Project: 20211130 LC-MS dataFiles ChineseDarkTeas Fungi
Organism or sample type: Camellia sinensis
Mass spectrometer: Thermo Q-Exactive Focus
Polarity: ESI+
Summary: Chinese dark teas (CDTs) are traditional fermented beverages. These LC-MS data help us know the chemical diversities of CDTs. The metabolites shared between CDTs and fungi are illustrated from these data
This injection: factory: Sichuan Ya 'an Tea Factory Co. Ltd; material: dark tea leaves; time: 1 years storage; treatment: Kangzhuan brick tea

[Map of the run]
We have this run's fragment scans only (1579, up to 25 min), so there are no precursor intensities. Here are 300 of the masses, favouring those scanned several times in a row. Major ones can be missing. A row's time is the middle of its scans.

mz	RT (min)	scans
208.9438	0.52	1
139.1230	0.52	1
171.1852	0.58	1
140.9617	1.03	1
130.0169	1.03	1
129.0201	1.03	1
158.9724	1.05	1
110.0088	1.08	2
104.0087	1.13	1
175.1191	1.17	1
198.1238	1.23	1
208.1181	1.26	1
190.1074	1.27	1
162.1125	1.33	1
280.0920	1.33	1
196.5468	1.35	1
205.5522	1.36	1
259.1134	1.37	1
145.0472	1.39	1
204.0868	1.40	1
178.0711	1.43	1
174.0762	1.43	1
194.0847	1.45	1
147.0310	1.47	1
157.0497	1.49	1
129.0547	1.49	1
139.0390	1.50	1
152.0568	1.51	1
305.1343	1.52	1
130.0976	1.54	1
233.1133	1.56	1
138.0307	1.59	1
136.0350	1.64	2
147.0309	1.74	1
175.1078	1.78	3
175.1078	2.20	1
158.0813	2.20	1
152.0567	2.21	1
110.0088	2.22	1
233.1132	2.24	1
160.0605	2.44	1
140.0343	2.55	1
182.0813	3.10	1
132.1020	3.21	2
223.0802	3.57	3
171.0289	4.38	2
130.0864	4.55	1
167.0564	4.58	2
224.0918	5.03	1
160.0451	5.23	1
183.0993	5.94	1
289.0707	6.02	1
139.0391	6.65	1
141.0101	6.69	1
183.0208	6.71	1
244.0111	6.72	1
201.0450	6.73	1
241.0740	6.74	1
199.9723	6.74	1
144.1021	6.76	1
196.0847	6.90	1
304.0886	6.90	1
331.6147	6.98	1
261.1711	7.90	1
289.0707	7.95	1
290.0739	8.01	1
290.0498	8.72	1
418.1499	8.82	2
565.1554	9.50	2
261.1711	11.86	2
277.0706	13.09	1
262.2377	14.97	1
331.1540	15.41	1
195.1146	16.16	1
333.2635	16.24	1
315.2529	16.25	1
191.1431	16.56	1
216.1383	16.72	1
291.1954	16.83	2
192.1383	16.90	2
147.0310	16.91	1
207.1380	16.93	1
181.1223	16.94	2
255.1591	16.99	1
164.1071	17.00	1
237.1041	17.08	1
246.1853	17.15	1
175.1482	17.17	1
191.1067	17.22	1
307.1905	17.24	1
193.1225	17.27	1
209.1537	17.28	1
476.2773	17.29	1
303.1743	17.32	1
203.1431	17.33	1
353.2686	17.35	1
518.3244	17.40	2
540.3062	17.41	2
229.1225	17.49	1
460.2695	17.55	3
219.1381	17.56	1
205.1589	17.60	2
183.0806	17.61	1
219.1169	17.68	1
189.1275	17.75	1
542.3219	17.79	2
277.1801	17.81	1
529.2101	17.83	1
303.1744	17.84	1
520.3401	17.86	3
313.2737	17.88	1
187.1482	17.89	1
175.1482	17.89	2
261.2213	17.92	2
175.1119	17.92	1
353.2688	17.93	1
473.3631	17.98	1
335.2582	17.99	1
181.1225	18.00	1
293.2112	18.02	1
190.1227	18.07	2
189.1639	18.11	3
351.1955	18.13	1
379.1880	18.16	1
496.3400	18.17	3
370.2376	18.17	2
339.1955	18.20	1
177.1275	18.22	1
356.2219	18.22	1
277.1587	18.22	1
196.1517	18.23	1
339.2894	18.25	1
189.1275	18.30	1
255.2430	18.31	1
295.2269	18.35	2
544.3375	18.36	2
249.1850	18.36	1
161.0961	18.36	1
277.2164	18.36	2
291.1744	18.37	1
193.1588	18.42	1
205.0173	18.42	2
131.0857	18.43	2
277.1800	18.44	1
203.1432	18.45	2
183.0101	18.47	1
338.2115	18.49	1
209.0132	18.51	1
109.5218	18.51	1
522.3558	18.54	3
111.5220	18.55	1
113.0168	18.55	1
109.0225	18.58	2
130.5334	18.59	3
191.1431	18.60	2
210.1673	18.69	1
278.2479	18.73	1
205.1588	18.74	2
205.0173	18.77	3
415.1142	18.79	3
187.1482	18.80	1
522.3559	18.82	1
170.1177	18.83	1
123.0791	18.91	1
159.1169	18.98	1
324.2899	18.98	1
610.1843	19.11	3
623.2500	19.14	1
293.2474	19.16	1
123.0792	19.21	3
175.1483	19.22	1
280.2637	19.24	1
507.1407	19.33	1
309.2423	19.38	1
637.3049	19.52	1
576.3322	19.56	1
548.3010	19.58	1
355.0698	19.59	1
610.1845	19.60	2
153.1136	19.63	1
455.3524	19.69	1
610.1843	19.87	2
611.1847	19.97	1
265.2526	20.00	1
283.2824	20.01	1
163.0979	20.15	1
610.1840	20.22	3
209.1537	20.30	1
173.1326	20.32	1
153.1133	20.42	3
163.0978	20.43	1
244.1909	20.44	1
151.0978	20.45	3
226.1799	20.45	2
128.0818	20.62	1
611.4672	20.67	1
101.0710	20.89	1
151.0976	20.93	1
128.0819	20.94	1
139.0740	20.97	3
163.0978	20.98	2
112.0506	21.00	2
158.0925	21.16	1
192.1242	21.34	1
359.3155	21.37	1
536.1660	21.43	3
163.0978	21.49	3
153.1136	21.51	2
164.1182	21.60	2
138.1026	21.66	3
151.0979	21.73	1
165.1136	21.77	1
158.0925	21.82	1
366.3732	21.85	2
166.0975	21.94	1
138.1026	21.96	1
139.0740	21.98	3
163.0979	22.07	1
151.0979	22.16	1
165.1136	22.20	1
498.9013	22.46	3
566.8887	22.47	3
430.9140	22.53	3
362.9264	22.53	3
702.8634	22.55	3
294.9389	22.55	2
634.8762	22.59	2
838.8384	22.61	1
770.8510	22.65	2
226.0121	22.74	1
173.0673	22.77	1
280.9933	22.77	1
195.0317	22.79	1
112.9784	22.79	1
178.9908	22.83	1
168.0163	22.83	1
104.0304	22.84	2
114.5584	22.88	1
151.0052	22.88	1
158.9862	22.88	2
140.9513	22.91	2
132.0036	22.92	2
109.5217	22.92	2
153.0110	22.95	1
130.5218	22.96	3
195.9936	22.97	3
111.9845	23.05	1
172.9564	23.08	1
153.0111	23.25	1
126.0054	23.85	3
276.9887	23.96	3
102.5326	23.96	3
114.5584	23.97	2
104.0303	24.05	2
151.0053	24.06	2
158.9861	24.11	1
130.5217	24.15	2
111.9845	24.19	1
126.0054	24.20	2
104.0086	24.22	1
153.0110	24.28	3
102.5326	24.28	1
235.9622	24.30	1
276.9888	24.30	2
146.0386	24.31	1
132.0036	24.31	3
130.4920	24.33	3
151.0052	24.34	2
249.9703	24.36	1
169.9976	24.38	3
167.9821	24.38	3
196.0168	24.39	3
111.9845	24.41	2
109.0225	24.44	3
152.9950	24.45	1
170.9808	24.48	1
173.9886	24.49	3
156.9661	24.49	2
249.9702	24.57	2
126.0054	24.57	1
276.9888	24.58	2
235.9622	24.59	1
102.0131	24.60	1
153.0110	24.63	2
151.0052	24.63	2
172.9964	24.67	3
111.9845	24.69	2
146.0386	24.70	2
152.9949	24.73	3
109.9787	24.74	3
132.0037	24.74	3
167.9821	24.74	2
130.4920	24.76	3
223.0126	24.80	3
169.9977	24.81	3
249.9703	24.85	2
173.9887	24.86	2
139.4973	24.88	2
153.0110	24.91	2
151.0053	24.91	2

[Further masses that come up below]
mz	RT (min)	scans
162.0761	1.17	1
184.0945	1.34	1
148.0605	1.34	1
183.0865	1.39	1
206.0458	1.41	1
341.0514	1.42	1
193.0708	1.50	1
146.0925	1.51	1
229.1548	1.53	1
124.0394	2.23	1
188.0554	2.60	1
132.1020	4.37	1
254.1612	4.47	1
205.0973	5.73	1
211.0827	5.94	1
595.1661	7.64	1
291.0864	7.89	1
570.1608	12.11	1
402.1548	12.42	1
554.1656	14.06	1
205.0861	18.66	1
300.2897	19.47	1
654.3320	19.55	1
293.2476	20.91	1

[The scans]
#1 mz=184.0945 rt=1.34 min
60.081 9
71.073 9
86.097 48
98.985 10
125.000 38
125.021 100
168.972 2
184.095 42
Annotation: Tentatively Carnitine, C[N+](C)(C)CC(O)CC(=O)O (C7H15NO3, [M+Na]+). This scan alone may not settle the call. Confidence 0.67.
Peak formulas, by exact mass:
- 60.081: C3H10N+
- 86.097: C5H12N+ (C2H3NaO3 lost)
- 125.021: C4H6NaO3+ (C3H9N lost)
- 184.095: C7H15NNaO3+ (precursor)
Chance of each structure for C7H16NO3 [M+Na]+:
- Carnitine, C[N+](C)(C)CC(O)CC(=O)O 67%
- other 33%

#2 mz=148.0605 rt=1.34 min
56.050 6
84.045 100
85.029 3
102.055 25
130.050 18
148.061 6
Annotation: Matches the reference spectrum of glutamic acid. Formula C5H9NO4, ion [M+H]+, structure NC(CCC(=O)O)C(=O)O. (Organic acids and derivatives / Carboxylic acids and derivatives).
Peak formulas, by exact mass:
- 56.050: C3H6N+ (C2H4O4 lost)
- 84.045: C4H6NO+ (CH2O2 + H2O lost)
- 85.029: C4H5O2+ (CH5NO2 lost)
- 102.055: C4H8NO2+ (CH2O2 lost)
- 130.050: C5H8NO3+ (H2O lost)
- 148.061: C5H10NO4+ (precursor)

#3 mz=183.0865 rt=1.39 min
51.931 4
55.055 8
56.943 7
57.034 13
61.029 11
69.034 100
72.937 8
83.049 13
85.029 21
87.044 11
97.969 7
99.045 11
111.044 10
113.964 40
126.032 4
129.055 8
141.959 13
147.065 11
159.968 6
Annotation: Likely Mannitol, OCC(O)C(O)C(O)C(O)CO or a close isomer (C6H14O6, [M+H]+). Confidence 0.79.
Peak formulas, by exact mass:
- 55.055: C4H7+
- 57.034: C3H5O+
- 61.029: C2H5O2+
- 69.034: C4H5O+
- 83.049: C5H7O+
- 85.029: C4H5O2+
- 87.044: C4H7O2+
- 99.045: C5H7O2+
- 111.044: C6H7O2+
- 129.055: C6H9O3+ (3 H2O lost)
- 147.065: C6H11O4+ (2 H2O lost)

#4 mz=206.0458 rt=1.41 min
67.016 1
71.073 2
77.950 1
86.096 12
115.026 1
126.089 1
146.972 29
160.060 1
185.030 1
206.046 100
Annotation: [M+Na]+ of C5H13NO4S, probably choline sulfate, C[N+](C)(C)CCOS(=O)(=O)[O-]. Confidence 0.80. Class: Organic sulfuric acids and derivatives.
Peak formulas, by exact mass:
- 67.016: C2H4NaO+
- 86.096: C5H12N+
- 146.972: C2H4NaO4S+ (C3H9N lost)
- 206.046: C5H13NNaO4S+ (precursor)
Chance of each structure for C5H13NO4S [M+Na]+:
- choline sulfate, C[N+](C)(C)CCOS(=O)(=O)[O-] 80%
- other 20%

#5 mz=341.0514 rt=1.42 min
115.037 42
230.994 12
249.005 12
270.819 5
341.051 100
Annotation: Tentatively O=S(=O)(O)CC1OC(OCC(O)CO)C(O)C(O)C1O or a related isomer (C9H18O10S, [M+Na]+). Confidence 0.69. Class: Glycerolipids.
Peak formulas, by exact mass:
- 115.037: C3H8NaO3+
- 341.051: C9H18NaO10S+ (precursor)

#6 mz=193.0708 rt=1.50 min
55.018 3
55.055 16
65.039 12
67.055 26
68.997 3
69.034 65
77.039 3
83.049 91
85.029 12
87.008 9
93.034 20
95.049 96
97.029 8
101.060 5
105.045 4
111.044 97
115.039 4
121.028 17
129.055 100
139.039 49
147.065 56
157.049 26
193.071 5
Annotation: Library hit: Quinic acid; C7H12O6; [M+H]+; O=C(O)C1(O)CC(O)C(O)C(O)C1. (Organic oxygen compounds > Organooxygen compounds).
Peak formulas, by exact mass:
- 55.055: C4H7+
- 65.039: C5H5+
- 67.055: C5H7+
- 68.997: C3HO2+
- 69.034: C4H5O+
- 83.049: C5H7O+
- 85.029: C4H5O2+
- 87.008: C3H3O3+
- 93.034: C6H5O+
- 95.049: C6H7O+
- 97.029: C5H5O2+
- 101.060: C5H9O2+ (C2H4O4 lost)
- 111.044: C6H7O2+
- 115.039: C5H7O3+ (C2H6O3 lost)
- 121.028: C7H5O2+
- 129.055: C6H9O3+ (CH2O2 + H2O lost)
- 139.039: C7H7O3+ (3 H2O lost)
- 147.065: C6H11O4+ (CH2O2 lost)
- 157.049: C7H9O4+ (2 H2O lost)
- 193.071: C7H13O6+ (precursor)

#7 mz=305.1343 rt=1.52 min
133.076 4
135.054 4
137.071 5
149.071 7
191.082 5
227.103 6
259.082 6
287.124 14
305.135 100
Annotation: Tentatively Deoxyfructosazine, OCC(O)C(O)Cc1cnc(C(O)C(O)C(O)CO)cn1 or a related isomer (C12H20N2O7, [M+H]+). Confidence 0.59. Class: Diazines.
Peak formulas, by exact mass:
- 133.076: C8H9N2+
- 137.071: C7H9N2O+
- 149.071: C8H9N2O+
- 191.082: C10H11N2O2+
- 227.103: C10H15N2O4+ (C2H6O3 lost)
- 259.082: C11H15O7+ (CH6N2 lost)
- 287.124: C12H19N2O6+ (H2O lost)
- 305.135: C12H21N2O7+ (precursor)
Chance of each structure for C12H20N2O7 [M+H]+:
- Deoxyfructosazine, OCC(O)C(O)Cc1cnc(C(O)C(O)C(O)CO)cn1 28%
- OCC(O)C(O)Cc1cncc(C(O)C(O)C(O)CO)n1 24%
- OCC(O)CC(O)c1cnc(C(O)C(O)C(O)CO)cn1 3%
- other 45%

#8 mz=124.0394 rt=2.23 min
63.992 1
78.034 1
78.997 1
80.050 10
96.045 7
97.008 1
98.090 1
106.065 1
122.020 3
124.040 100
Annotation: [M+H]+ of C6H5NO2, probably nicotinic acid, O=C(O)c1cccnc1. Confidence 0.87. Class: Pyridines and derivatives.
Peak formulas, by exact mass:
- 78.034: C5H4N+ (CH2O2 lost)
- 80.050: C5H6N+ (CO2 lost)
- 96.045: C5H6NO+ (CO lost)
- 124.040: C6H6NO2+ (precursor)
Chance of each structure for C6H5NO2 [M+H]+:
- nicotinic acid, O=C(O)c1cccnc1 87%
- other 13%

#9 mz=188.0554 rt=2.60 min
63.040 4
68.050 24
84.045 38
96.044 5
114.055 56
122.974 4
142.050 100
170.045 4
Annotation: Tentatively 1-(carboxymethyl)-5-oxopyrrolidine-2-carboxylic acid, O=C(O)CN1C(=O)CCC1C(=O)O (C7H9NO5, [M+H]+). Confidence 0.51. Class: Carboxylic acids and derivatives.
Peak formulas, by exact mass:
- 68.050: C4H6N+
- 84.045: C4H6NO+
- 96.044: C5H6NO+ (C2H4O4 lost)
- 114.055: C5H8NO2+ (C2H2O3 lost)
- 142.050: C6H8NO3+ (CH2O2 lost)
- 170.045: C7H8NO4+ (H2O lost)
Chance of each structure for C7H9NO5 [M+H]+:
- 1-(carboxymethyl)-5-oxopyrrolidine-2-carboxylic acid, O=C(O)CN1C(=O)CCC1C(=O)O 51%
- O=C(O)C(=O)C1CNC(C(=O)O)C1 (in silico) 4%
- other 45%

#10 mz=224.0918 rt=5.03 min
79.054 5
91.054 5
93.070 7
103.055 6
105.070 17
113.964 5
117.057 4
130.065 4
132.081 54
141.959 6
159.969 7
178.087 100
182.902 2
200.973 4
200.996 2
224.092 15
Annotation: Tentatively 2-(carboxymethylamino)-3-phenylpropanoic acid, O=C(O)CNC(Cc1ccccc1)C(=O)O (C11H13NO4, [M+H]+). Confidence 0.51. Class: Carboxylic acids and derivatives.
Peak formulas, by exact mass:
- 79.054: C6H7+
- 91.054: C7H7+
- 93.070: C7H9+
- 103.055: C8H7+
- 105.070: C8H9+
- 130.065: C9H8N+ (C2H6O4 lost)
- 132.081: C9H10N+ (C2H4O4 lost)
- 178.087: C10H12NO2+ (CH2O2 lost)
- 224.092: C11H14NO4+ (precursor)
Chance of each structure for C11H13NO4 [M+H]+:
- 2-(carboxymethylamino)-3-phenylpropanoic acid, O=C(O)CNC(Cc1ccccc1)C(=O)O 51%
- other 49%

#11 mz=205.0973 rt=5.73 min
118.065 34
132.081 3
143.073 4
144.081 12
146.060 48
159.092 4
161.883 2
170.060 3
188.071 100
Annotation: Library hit: Tryptophan; C11H12N2O2; [M+H]+; NC(Cc1c[nH]c2ccccc12)C(=O)O. Ambiguous: O=C(O)CNCc1c[nH]c2ccccc12 fits too. (Organoheterocyclic compounds > Indoles and derivatives).
Peak formulas, by exact mass:
- 118.065: C8H8N+ (C3H5NO2 lost)
- 132.081: C9H10N+ (C2H3NO2 lost)
- 144.081: C10H10N+ (CH3NO2 lost)
- 146.060: C9H8NO+ (C2H5NO lost)
- 159.092: C10H11N2+ (CH2O2 lost)
- 170.060: C11H8NO+ (H2O + NH3 lost)
- 188.071: C11H10NO2+ (NH3 lost)

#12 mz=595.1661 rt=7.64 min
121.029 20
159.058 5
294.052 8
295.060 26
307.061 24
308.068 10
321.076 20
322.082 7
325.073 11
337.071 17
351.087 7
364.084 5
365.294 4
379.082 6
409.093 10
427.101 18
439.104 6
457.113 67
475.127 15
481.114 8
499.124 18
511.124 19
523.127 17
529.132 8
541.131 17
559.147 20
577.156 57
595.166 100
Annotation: Formula C27H30O15, ion [M+H]+. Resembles Vicenin 2 (O=c1cc(-c2ccc(O)cc2)oc2c(C3OC(CO)C(O)C(O)C3O)c(O)c(C3OC(CO)C(O)C(O)C3O)c(O)c12) but not peak for peak; possibly an isomer. Alternative with the same formula: 5,7-dihydroxy-3-(4-hydroxyphenyl)-6,8-bis[3,4,5-trihydroxy-6-(hydroxymethyl)oxan-2-yl]chromen-4-one (O=c1c(-c2ccc(O)cc2)coc2c(C3OC(CO)C(O)C(O)C3O)c(O)c(C3OC(CO)C(O)C(O)C3O)c(O)c12). Compound class: Flavonoids.
Peak formulas, by exact mass:
- 121.029: C7H5O2+
- 294.052: C17H10O5+•
- 295.060: C17H11O5+
- 307.061: C18H11O5+
- 308.068: C18H12O5+•
- 321.076: C19H13O5+
- 337.071: C19H13O6+
- 351.087: C20H15O6+
- 457.113: C23H21O10+
- 481.114: C25H21O10+
- 499.124: C25H23O11+
- 511.124: C26H23O11+
- 577.156: C27H29O14+ (H2O lost)
- 595.166: C27H31O15+ (precursor)

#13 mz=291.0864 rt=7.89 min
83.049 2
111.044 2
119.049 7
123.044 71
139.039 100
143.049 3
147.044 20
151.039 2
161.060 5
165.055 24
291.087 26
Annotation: Neutral formula C15H14O6 ([M+H]+); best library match epicatechin, SMILES Oc1cc(O)c2c(c1)OC(c1ccc(O)c(O)c1)C(O)C2. Alternative with the same formula: 3`,4,4`,5,7-Pentahydroxyflavan (Oc1cc(O)c2c(c1)OC(c1ccc(O)c(O)c1)CC2O). (Flavonoids).
Peak formulas, by exact mass:
- 83.049: C5H7O+
- 111.044: C6H7O2+
- 119.049: C8H7O+
- 123.044: C7H7O2+
- 139.039: C7H7O3+
- 143.049: C10H7O+
- 147.044: C9H7O2+
- 151.039: C8H7O3+
- 161.060: C10H9O2+
- 165.055: C9H9O3+
- 291.087: C15H15O6+ (precursor)

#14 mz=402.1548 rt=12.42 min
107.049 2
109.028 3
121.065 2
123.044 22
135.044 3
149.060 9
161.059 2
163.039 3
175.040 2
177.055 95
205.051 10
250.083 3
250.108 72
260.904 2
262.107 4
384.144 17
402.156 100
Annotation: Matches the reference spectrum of Puerins I-IV. Formula C21H23NO7, ion [M+H]+, structure C1CC(=O)N(CC)C1c1c(O)cc(O)c2c1OC(c1ccc(O)c(O)c1)C(O)C2. Regioisomers cannot be ruled out by MS2. Compound class: Phenylpropanoids and polyketides > Flavonoids.
Peak formulas, by exact mass:
- 123.044: C7H7O2+
- 135.044: C8H7O2+
- 161.059: C10H9O2+
- 163.039: C9H7O3+
- 175.040: C10H7O3+
- 177.055: C10H9O3+
- 205.051: C11H9O4+
- 250.108: C13H16NO4+
- 262.107: C14H16NO4+
- 402.156: C21H24NO7+ (precursor)

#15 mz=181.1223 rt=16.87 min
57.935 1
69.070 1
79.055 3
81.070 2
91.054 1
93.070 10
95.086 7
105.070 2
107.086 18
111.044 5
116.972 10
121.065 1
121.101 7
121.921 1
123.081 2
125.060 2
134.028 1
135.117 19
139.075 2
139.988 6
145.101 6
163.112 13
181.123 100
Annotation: Neutral formula C11H16O2 ([M+H]+); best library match Dihydroactinidiolide, SMILES C1CC(C)(C)C2=CC(=O)OC2(C)C1. Compound class: Organoheterocyclic compounds > Benzofurans.
Peak formulas, by exact mass:
- 69.070: C5H9+
- 79.055: C6H7+
- 81.070: C6H9+
- 91.054: C7H7+ (C4H10O2 lost)
- 93.070: C7H9+ (C4H8O2 lost)
- 95.086: C7H11+ (C4H6O2 lost)
- 105.070: C8H9+ (C3H8O2 lost)
- 107.086: C8H11+ (C3H6O2 lost)
- 111.044: C6H7O2+ (C5H10 lost)
- 121.065: C8H9O+ (C3H8O lost)
- 121.101: C9H13+ (C2H4O2 lost)
- 123.081: C8H11O+ (C3H6O lost)
- 125.060: C7H9O2+ (C4H8 lost)
- 135.117: C10H15+ (CH2O2 lost)
- 139.075: C8H11O2+ (C3H6 lost)
- 145.101: C11H13+ (2 H2O lost)
- 163.112: C11H15O+ (H2O lost)
- 181.123: C11H17O2+ (precursor)

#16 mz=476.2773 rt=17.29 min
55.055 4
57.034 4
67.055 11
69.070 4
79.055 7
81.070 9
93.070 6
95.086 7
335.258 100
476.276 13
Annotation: Level 3: LPE 18:3 | C23H42NO7P | [M+H]+.
Peak formulas, by exact mass:
- 55.055: C4H7+
- 57.034: C3H5O+
- 67.055: C5H7+
- 79.055: C6H7+
- 81.070: C6H9+
- 93.070: C7H9+
- 95.086: C7H11+
- 335.258: C21H35O3+
- 476.276: C23H43NO7P+ (precursor)

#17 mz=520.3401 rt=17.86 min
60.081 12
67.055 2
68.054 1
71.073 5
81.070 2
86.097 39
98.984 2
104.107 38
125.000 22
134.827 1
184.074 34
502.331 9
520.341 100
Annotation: LPC 18:2, C26H50NO7P, [M+H]+; lysophosphatidylcholine by its class-specific fragments.
Peak formulas, by exact mass:
- 60.081: C3H10N+
- 67.055: C5H7+
- 81.070: C6H9+
- 86.097: C5H12N+
- 98.984: H4O4P+
- 104.107: C5H14NO+
- 125.000: C2H6O4P+
- 184.074: C5H15NO4P+
- 502.331: C26H49NO6P+ (H2O lost)
- 520.341: C26H51NO7P+ (precursor)

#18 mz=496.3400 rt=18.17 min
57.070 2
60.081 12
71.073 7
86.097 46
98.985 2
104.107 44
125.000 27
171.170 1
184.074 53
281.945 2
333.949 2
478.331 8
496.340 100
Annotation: Fragments are those of a lysophosphatidylcholine. Mass fits LPC 16:0, C24H50NO7P, as [M+H]+.
Peak formulas, by exact mass:
- 60.081: C3H10N+
- 86.097: C5H12N+
- 98.985: H4O4P+
- 104.107: C5H14NO+
- 125.000: C2H6O4P+
- 184.074: C5H15NO4P+
- 478.331: C24H49NO6P+ (H2O lost)
- 496.340: C24H51NO7P+ (precursor)

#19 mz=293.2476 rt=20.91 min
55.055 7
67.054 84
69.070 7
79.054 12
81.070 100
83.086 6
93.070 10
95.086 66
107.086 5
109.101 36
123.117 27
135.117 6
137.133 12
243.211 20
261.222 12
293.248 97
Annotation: Likely the lipid FA 18:3 methyl ester (C19H32O2, [M+H]+). Confidence 0.73.
Peak formulas, by exact mass:
- 55.055: C4H7+
- 67.054: C5H7+
- 69.070: C5H9+
- 79.054: C6H7+
- 81.070: C6H9+
- 83.086: C6H11+
- 93.070: C7H9+
- 95.086: C7H11+
- 107.086: C8H11+
- 109.101: C8H13+
- 123.117: C9H15+
- 135.117: C10H15+
- 137.133: C10H17+
- 243.211: C18H27+
- 261.222: C18H29O+ (CH4O lost)
- 293.248: C19H33O2+ (precursor)

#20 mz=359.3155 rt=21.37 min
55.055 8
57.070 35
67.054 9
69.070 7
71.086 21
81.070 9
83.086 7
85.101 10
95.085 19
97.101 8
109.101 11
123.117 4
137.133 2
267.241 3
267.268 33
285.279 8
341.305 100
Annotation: Likely the lipid MG 18:0 (C21H42O4, [M+H]+). Confidence 0.75.
Peak formulas, by exact mass:
- 55.055: C4H7+
- 57.070: C4H9+
- 67.054: C5H7+
- 69.070: C5H9+
- 71.086: C5H11+
- 81.070: C6H9+
- 83.086: C6H11+
- 85.101: C6H13+
- 95.085: C7H11+
- 97.101: C7H13+
- 109.101: C8H13+
- 267.268: C18H35O+ (C3H8O3 lost)
- 285.279: C18H37O2+ (C3H6O2 lost)
- 341.305: C21H41O3+ (H2O lost)

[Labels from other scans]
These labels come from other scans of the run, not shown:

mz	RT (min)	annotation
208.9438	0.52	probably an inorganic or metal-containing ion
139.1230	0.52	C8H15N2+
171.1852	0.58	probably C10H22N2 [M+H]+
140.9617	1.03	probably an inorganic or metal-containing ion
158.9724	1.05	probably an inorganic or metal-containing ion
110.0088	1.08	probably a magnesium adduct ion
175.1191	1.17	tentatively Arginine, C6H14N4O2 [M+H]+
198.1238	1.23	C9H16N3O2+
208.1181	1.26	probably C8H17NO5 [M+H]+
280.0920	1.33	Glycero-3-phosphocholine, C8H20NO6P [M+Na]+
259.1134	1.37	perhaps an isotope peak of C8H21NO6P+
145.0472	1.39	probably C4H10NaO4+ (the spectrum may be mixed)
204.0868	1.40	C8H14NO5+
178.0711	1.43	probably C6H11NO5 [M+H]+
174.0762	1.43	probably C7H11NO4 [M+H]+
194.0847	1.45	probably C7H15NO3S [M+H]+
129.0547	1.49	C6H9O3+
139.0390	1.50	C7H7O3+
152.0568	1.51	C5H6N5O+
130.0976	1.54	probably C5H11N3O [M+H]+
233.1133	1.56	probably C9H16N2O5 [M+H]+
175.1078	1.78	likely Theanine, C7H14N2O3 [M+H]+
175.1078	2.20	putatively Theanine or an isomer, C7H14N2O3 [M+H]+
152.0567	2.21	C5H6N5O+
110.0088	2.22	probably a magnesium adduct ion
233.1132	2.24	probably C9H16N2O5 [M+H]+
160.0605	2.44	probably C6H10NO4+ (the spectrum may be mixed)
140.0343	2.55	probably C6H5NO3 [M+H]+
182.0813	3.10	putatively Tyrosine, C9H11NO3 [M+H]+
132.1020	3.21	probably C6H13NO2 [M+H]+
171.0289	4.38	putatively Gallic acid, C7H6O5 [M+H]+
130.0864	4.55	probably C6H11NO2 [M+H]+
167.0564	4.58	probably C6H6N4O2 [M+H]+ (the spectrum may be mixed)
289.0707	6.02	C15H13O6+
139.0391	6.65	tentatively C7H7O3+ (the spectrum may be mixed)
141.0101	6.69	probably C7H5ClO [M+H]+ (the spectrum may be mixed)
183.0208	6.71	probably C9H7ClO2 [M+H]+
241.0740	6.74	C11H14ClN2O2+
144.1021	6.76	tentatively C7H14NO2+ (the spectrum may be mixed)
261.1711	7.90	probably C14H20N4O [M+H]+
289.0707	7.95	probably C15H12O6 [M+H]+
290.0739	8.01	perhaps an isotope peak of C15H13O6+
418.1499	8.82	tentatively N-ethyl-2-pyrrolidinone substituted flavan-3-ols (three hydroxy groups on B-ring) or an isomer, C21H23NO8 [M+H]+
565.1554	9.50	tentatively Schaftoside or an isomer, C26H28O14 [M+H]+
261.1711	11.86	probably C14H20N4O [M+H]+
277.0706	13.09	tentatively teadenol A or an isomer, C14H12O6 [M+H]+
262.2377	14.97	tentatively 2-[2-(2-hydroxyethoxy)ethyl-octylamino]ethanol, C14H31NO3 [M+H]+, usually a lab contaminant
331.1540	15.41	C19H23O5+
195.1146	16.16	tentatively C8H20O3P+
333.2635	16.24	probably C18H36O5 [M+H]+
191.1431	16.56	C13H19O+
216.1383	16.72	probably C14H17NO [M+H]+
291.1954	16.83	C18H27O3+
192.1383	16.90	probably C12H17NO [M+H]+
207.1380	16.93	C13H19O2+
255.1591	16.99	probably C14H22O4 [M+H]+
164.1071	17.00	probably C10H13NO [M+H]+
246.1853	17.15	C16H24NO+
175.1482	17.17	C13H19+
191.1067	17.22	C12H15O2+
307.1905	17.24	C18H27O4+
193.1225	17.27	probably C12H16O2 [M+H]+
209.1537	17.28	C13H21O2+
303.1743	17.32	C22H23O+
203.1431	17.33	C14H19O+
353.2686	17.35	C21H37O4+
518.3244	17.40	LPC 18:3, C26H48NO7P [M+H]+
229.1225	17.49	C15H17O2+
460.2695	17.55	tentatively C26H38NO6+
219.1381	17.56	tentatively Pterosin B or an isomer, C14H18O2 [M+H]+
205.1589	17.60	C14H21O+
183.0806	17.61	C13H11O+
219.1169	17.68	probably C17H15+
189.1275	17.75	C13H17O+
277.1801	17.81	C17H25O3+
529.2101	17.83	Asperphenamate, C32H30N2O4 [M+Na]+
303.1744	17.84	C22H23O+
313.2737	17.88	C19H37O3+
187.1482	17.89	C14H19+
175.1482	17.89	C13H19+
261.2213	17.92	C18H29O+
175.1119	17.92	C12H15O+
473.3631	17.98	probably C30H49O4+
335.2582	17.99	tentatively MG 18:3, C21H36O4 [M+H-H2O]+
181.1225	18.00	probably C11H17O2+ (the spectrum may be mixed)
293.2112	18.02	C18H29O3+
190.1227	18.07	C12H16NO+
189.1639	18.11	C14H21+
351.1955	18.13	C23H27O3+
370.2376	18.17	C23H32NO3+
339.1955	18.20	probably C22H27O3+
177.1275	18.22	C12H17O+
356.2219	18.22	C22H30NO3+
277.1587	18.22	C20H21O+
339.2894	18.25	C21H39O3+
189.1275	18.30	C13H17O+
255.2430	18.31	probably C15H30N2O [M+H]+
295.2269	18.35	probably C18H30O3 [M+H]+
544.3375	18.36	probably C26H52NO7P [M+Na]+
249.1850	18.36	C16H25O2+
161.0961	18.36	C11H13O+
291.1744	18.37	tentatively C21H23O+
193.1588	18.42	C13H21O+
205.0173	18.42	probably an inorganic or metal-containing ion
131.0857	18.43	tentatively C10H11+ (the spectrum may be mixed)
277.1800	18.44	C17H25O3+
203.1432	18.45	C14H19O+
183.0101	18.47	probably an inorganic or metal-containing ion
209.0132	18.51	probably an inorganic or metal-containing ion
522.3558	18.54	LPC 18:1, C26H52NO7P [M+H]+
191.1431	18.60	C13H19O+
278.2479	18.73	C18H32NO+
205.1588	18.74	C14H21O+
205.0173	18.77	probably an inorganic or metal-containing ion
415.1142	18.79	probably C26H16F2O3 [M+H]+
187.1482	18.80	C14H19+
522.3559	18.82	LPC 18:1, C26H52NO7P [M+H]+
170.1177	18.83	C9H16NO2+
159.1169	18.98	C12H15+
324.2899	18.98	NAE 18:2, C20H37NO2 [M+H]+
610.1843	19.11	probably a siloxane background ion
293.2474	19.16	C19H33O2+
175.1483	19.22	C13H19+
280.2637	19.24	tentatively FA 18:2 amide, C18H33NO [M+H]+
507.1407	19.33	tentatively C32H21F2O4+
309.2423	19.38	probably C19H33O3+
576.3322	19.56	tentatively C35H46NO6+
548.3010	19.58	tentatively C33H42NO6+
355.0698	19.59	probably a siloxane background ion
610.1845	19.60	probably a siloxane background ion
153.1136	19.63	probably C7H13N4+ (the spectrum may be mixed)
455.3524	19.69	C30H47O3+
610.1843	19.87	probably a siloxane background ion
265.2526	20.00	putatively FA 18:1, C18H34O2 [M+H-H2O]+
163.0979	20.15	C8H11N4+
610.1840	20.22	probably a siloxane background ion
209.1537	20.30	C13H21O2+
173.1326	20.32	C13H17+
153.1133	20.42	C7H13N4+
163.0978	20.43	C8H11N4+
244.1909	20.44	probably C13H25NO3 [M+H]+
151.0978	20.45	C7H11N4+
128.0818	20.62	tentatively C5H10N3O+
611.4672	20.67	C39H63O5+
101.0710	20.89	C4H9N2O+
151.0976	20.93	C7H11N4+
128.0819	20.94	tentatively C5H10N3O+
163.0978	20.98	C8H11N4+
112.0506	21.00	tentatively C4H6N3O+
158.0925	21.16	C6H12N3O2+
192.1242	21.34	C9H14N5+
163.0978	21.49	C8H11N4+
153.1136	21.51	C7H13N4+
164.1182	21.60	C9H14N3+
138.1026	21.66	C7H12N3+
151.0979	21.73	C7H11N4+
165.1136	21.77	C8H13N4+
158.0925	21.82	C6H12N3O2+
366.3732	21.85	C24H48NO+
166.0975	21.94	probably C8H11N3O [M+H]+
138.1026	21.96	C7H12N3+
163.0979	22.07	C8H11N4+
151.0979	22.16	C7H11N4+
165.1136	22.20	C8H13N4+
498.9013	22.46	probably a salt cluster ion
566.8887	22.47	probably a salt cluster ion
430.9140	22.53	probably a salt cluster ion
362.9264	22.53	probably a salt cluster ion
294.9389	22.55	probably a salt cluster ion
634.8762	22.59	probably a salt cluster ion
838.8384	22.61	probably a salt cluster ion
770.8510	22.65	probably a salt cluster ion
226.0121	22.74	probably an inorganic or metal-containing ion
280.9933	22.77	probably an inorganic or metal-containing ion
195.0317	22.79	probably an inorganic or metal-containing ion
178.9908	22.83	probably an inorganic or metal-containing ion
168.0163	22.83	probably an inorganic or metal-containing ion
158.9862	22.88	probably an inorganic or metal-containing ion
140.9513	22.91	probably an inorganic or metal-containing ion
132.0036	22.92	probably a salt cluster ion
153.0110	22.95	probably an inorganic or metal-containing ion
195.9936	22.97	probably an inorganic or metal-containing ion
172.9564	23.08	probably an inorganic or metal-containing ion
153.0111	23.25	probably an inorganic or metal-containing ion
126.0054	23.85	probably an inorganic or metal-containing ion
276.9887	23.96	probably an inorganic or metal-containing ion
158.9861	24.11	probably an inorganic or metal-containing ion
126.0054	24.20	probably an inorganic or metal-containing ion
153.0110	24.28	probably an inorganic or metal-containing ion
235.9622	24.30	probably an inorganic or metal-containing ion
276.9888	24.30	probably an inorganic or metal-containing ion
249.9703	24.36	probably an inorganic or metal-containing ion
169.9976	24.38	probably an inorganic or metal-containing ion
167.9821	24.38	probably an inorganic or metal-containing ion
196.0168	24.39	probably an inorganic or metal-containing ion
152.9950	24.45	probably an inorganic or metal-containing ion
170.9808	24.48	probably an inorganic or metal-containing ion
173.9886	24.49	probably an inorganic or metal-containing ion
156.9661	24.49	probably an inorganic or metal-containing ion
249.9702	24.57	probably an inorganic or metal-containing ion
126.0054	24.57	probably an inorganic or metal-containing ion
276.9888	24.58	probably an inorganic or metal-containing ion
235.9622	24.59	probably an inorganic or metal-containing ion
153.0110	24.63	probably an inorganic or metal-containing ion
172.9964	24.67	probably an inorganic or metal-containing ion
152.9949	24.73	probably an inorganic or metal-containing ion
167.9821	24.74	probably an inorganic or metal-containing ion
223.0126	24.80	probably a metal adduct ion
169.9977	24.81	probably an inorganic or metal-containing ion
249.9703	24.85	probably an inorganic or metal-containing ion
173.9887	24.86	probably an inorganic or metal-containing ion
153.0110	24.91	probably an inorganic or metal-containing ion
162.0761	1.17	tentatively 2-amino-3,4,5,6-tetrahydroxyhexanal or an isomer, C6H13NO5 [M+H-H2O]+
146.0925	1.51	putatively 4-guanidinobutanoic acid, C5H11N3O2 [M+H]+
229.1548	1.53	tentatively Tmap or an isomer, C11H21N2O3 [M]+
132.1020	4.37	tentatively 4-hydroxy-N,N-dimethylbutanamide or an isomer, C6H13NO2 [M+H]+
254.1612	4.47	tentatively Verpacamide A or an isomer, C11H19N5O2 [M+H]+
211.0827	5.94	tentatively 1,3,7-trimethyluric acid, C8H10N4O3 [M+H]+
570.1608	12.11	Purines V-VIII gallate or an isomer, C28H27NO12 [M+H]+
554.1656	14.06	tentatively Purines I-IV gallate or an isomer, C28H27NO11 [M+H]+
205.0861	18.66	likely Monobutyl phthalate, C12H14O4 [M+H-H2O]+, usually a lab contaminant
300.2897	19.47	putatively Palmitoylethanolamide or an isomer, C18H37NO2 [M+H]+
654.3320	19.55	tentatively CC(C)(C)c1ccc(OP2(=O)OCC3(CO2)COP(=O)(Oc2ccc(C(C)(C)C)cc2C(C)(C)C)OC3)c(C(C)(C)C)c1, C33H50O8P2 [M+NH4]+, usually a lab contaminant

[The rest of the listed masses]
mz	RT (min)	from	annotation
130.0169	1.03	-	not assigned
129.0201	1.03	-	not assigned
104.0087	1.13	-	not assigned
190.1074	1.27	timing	probably [M+H-H2O]+ of the molecule that gives 208.1181 (C8H17NO5)
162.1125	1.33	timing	probably [M+H]+ of the molecule that gives 184.0945 (tentatively Carnitine)
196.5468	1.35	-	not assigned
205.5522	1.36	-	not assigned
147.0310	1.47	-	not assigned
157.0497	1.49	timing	probably [M+H-2H2O]+ of the molecule that gives 193.0708 (putatively Quinic acid)
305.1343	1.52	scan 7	tentatively Deoxyfructosazine or an isomer, C12H20N2O7 [M+H]+
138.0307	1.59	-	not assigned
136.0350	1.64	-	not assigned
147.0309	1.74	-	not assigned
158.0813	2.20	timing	probably [M+H-NH3]+ of the molecule that gives 175.1078 (putatively Theanine or an isomer)
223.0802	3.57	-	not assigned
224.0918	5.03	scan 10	tentatively 2-(carboxymethylamino)-3-phenylpropanoic acid, C11H13NO4 [M+H]+
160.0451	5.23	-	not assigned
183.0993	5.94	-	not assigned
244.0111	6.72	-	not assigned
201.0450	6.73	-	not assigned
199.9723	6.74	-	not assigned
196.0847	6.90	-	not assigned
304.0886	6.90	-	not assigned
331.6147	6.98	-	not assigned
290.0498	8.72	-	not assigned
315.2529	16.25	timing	probably [M+H-H2O]+ of the molecule that gives 333.2635 (C18H36O5)
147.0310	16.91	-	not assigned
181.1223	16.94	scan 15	putatively Dihydroactinidiolide, C11H16O2 [M+H]+
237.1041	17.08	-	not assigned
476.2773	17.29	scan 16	LPE 18:3, C23H42NO7P [M+H]+
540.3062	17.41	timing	probably [M+Na]+ of the molecule that gives 518.3244 (LPC 18:3)
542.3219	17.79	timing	probably [M+Na]+ of the molecule that gives 520.3401 (LPC 18:2)
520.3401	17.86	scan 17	LPC 18:2, C26H50NO7P [M+H]+
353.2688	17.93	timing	probably [M+H]+ of the molecule that gives 335.2582 (tentatively MG 18:3)
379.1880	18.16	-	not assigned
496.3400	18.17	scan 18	LPC 16:0, C24H50NO7P [M+H]+
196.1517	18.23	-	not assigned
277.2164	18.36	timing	probably [M+H-H2O]+ of the molecule that gives 295.2269 (C18H30O3)
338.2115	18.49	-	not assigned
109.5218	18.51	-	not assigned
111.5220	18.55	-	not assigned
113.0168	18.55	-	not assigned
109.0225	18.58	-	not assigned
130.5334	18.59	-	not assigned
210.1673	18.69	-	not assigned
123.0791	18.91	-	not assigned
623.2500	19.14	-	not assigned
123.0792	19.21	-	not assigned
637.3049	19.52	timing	probably [M+H]+ of the molecule that gives 654.3320 (C33H50O8P2), usually a lab contaminant
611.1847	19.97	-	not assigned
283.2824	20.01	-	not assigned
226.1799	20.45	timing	probably [M+H-H2O]+ of the molecule that gives 244.1909 (C13H25NO3)
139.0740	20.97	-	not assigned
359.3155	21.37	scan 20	likely MG 18:0, C21H42O4 [M+H]+
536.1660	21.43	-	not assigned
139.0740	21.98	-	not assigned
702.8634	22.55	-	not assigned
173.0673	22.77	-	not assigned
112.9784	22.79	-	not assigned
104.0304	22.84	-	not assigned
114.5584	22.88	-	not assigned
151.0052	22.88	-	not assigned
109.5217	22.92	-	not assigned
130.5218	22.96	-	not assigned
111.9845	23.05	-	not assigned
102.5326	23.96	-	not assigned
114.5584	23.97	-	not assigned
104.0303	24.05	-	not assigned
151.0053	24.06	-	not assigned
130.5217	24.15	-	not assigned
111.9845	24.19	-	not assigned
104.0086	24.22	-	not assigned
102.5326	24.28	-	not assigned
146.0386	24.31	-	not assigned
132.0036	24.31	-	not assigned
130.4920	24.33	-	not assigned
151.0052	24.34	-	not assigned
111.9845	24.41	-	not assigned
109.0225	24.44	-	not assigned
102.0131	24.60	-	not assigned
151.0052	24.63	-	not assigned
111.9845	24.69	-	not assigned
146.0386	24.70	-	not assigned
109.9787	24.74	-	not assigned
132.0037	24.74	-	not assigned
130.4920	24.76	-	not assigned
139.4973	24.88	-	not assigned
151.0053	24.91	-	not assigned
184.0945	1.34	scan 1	tentatively Carnitine, C7H15NO3 [M+Na]+
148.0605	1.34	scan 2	putatively glutamic acid, C5H9NO4 [M+H]+
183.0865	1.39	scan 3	likely Mannitol or an isomer, C6H14O6 [M+H]+
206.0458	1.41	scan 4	likely choline sulfate, C5H13NO4S [M+Na]+
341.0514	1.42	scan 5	tentatively O=S(=O)(O)CC1OC(OCC(O)CO)C(O)C(O)C1O or an isomer, C9H18O10S [M+Na]+
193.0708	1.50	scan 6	putatively Quinic acid, C7H12O6 [M+H]+
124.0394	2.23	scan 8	likely nicotinic acid, C6H5NO2 [M+H]+
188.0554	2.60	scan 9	tentatively 1-(carboxymethyl)-5-oxopyrrolidine-2-carboxylic acid, C7H9NO5 [M+H]+
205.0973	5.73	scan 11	putatively Tryptophan or an isomer, C11H12N2O2 [M+H]+
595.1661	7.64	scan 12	tentatively Vicenin 2 or an isomer, C27H30O15 [M+H]+
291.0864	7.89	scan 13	putatively epicatechin or an isomer, C15H14O6 [M+H]+
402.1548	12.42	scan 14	putatively Puerins I-IV, C21H23NO7 [M+H]+
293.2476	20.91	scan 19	likely FA 18:3 methyl ester, C19H32O2 [M+H]+

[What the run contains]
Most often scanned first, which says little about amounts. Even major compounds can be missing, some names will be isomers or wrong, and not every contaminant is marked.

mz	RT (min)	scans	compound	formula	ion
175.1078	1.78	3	likely Theanine	C7H14N2O3	[M+H]+
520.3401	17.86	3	LPC 18:2	C26H50NO7P	[M+H]+
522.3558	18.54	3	LPC 18:1	C26H52NO7P	[M+H]+
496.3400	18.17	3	LPC 16:0	C24H50NO7P	[M+H]+
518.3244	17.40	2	LPC 18:3	C26H48NO7P	[M+H]+
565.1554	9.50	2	tentatively Schaftoside or an isomer	C26H28O14	[M+H]+
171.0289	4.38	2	putatively Gallic acid	C7H6O5	[M+H]+
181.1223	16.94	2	putatively Dihydroactinidiolide	C11H16O2	[M+H]+
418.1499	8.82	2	tentatively N-ethyl-2-pyrrolidinone substituted flavan-3-ols (three hydroxy groups on B-ring) or an isomer	C21H23NO8	[M+H]+
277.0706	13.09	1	tentatively teadenol A or an isomer	C14H12O6	[M+H]+
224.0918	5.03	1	tentatively 2-(carboxymethylamino)-3-phenylpropanoic acid	C11H13NO4	[M+H]+
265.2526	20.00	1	putatively FA 18:1	C18H34O2	[M+H-H2O]+
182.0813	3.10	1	putatively Tyrosine	C9H11NO3	[M+H]+
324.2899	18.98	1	NAE 18:2	C20H37NO2	[M+H]+
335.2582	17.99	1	tentatively MG 18:3	C21H36O4	[M+H-H2O]+
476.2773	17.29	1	LPE 18:3	C23H42NO7P	[M+H]+
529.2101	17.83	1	Asperphenamate	C32H30N2O4	[M+Na]+
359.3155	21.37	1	likely MG 18:0	C21H42O4	[M+H]+
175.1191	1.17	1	tentatively Arginine	C6H14N4O2	[M+H]+
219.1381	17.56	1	tentatively Pterosin B or an isomer	C14H18O2	[M+H]+
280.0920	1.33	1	Glycero-3-phosphocholine	C8H20NO6P	[M+Na]+
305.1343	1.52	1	tentatively Deoxyfructosazine or an isomer	C12H20N2O7	[M+H]+
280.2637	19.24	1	tentatively FA 18:2 amide	C18H33NO	[M+H]+
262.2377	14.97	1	tentatively 2-[2-(2-hydroxyethoxy)ethyl-octylamino]ethanol, usually a lab contaminant	C14H31NO3	[M+H]+
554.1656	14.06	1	tentatively Purines I-IV gallate or an isomer	C28H27NO11	[M+H]+
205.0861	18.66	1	likely Monobutyl phthalate, usually a lab contaminant	C12H14O4	[M+H-H2O]+
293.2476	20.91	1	likely FA 18:3 methyl ester	C19H32O2	[M+H]+
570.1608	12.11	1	Purines V-VIII gallate or an isomer	C28H27NO12	[M+H]+
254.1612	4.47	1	tentatively Verpacamide A or an isomer	C11H19N5O2	[M+H]+
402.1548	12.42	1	putatively Puerins I-IV	C21H23NO7	[M+H]+
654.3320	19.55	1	tentatively CC(C)(C)c1ccc(OP2(=O)OCC3(CO2)COP(=O)(Oc2ccc(C(C)(C)C)cc2C(C)(C)C)OC3)c(C(C)(C)C)c1, usually a lab contaminant	C33H50O8P2	[M+NH4]+
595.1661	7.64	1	tentatively Vicenin 2 or an isomer	C27H30O15	[M+H]+
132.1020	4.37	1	tentatively 4-hydroxy-N,N-dimethylbutanamide or an isomer	C6H13NO2	[M+H]+
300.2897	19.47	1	putatively Palmitoylethanolamide or an isomer	C18H37NO2	[M+H]+
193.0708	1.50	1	putatively Quinic acid	C7H12O6	[M+H]+
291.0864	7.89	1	putatively epicatechin or an isomer	C15H14O6	[M+H]+
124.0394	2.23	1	likely nicotinic acid	C6H5NO2	[M+H]+
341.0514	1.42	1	tentatively O=S(=O)(O)CC1OC(OCC(O)CO)C(O)C(O)C1O or an isomer	C9H18O10S	[M+Na]+
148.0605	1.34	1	putatively glutamic acid	C5H9NO4	[M+H]+
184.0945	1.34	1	tentatively Carnitine	C7H15NO3	[M+Na]+
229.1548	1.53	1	tentatively Tmap or an isomer	C11H21N2O3	[M]+
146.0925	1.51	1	putatively 4-guanidinobutanoic acid	C5H11N3O2	[M+H]+
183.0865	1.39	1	likely Mannitol or an isomer	C6H14O6	[M+H]+
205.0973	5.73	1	putatively Tryptophan or an isomer	C11H12N2O2	[M+H]+
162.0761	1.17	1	tentatively 2-amino-3,4,5,6-tetrahydroxyhexanal or an isomer	C6H13NO5	[M+H-H2O]+
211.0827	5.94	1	tentatively 1,3,7-trimethyluric acid	C8H10N4O3	[M+H]+
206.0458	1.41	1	likely choline sulfate	C5H13NO4S	[M+Na]+
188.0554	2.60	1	tentatively 1-(carboxymethyl)-5-oxopyrrolidine-2-carboxylic acid	C7H9NO5	[M+H]+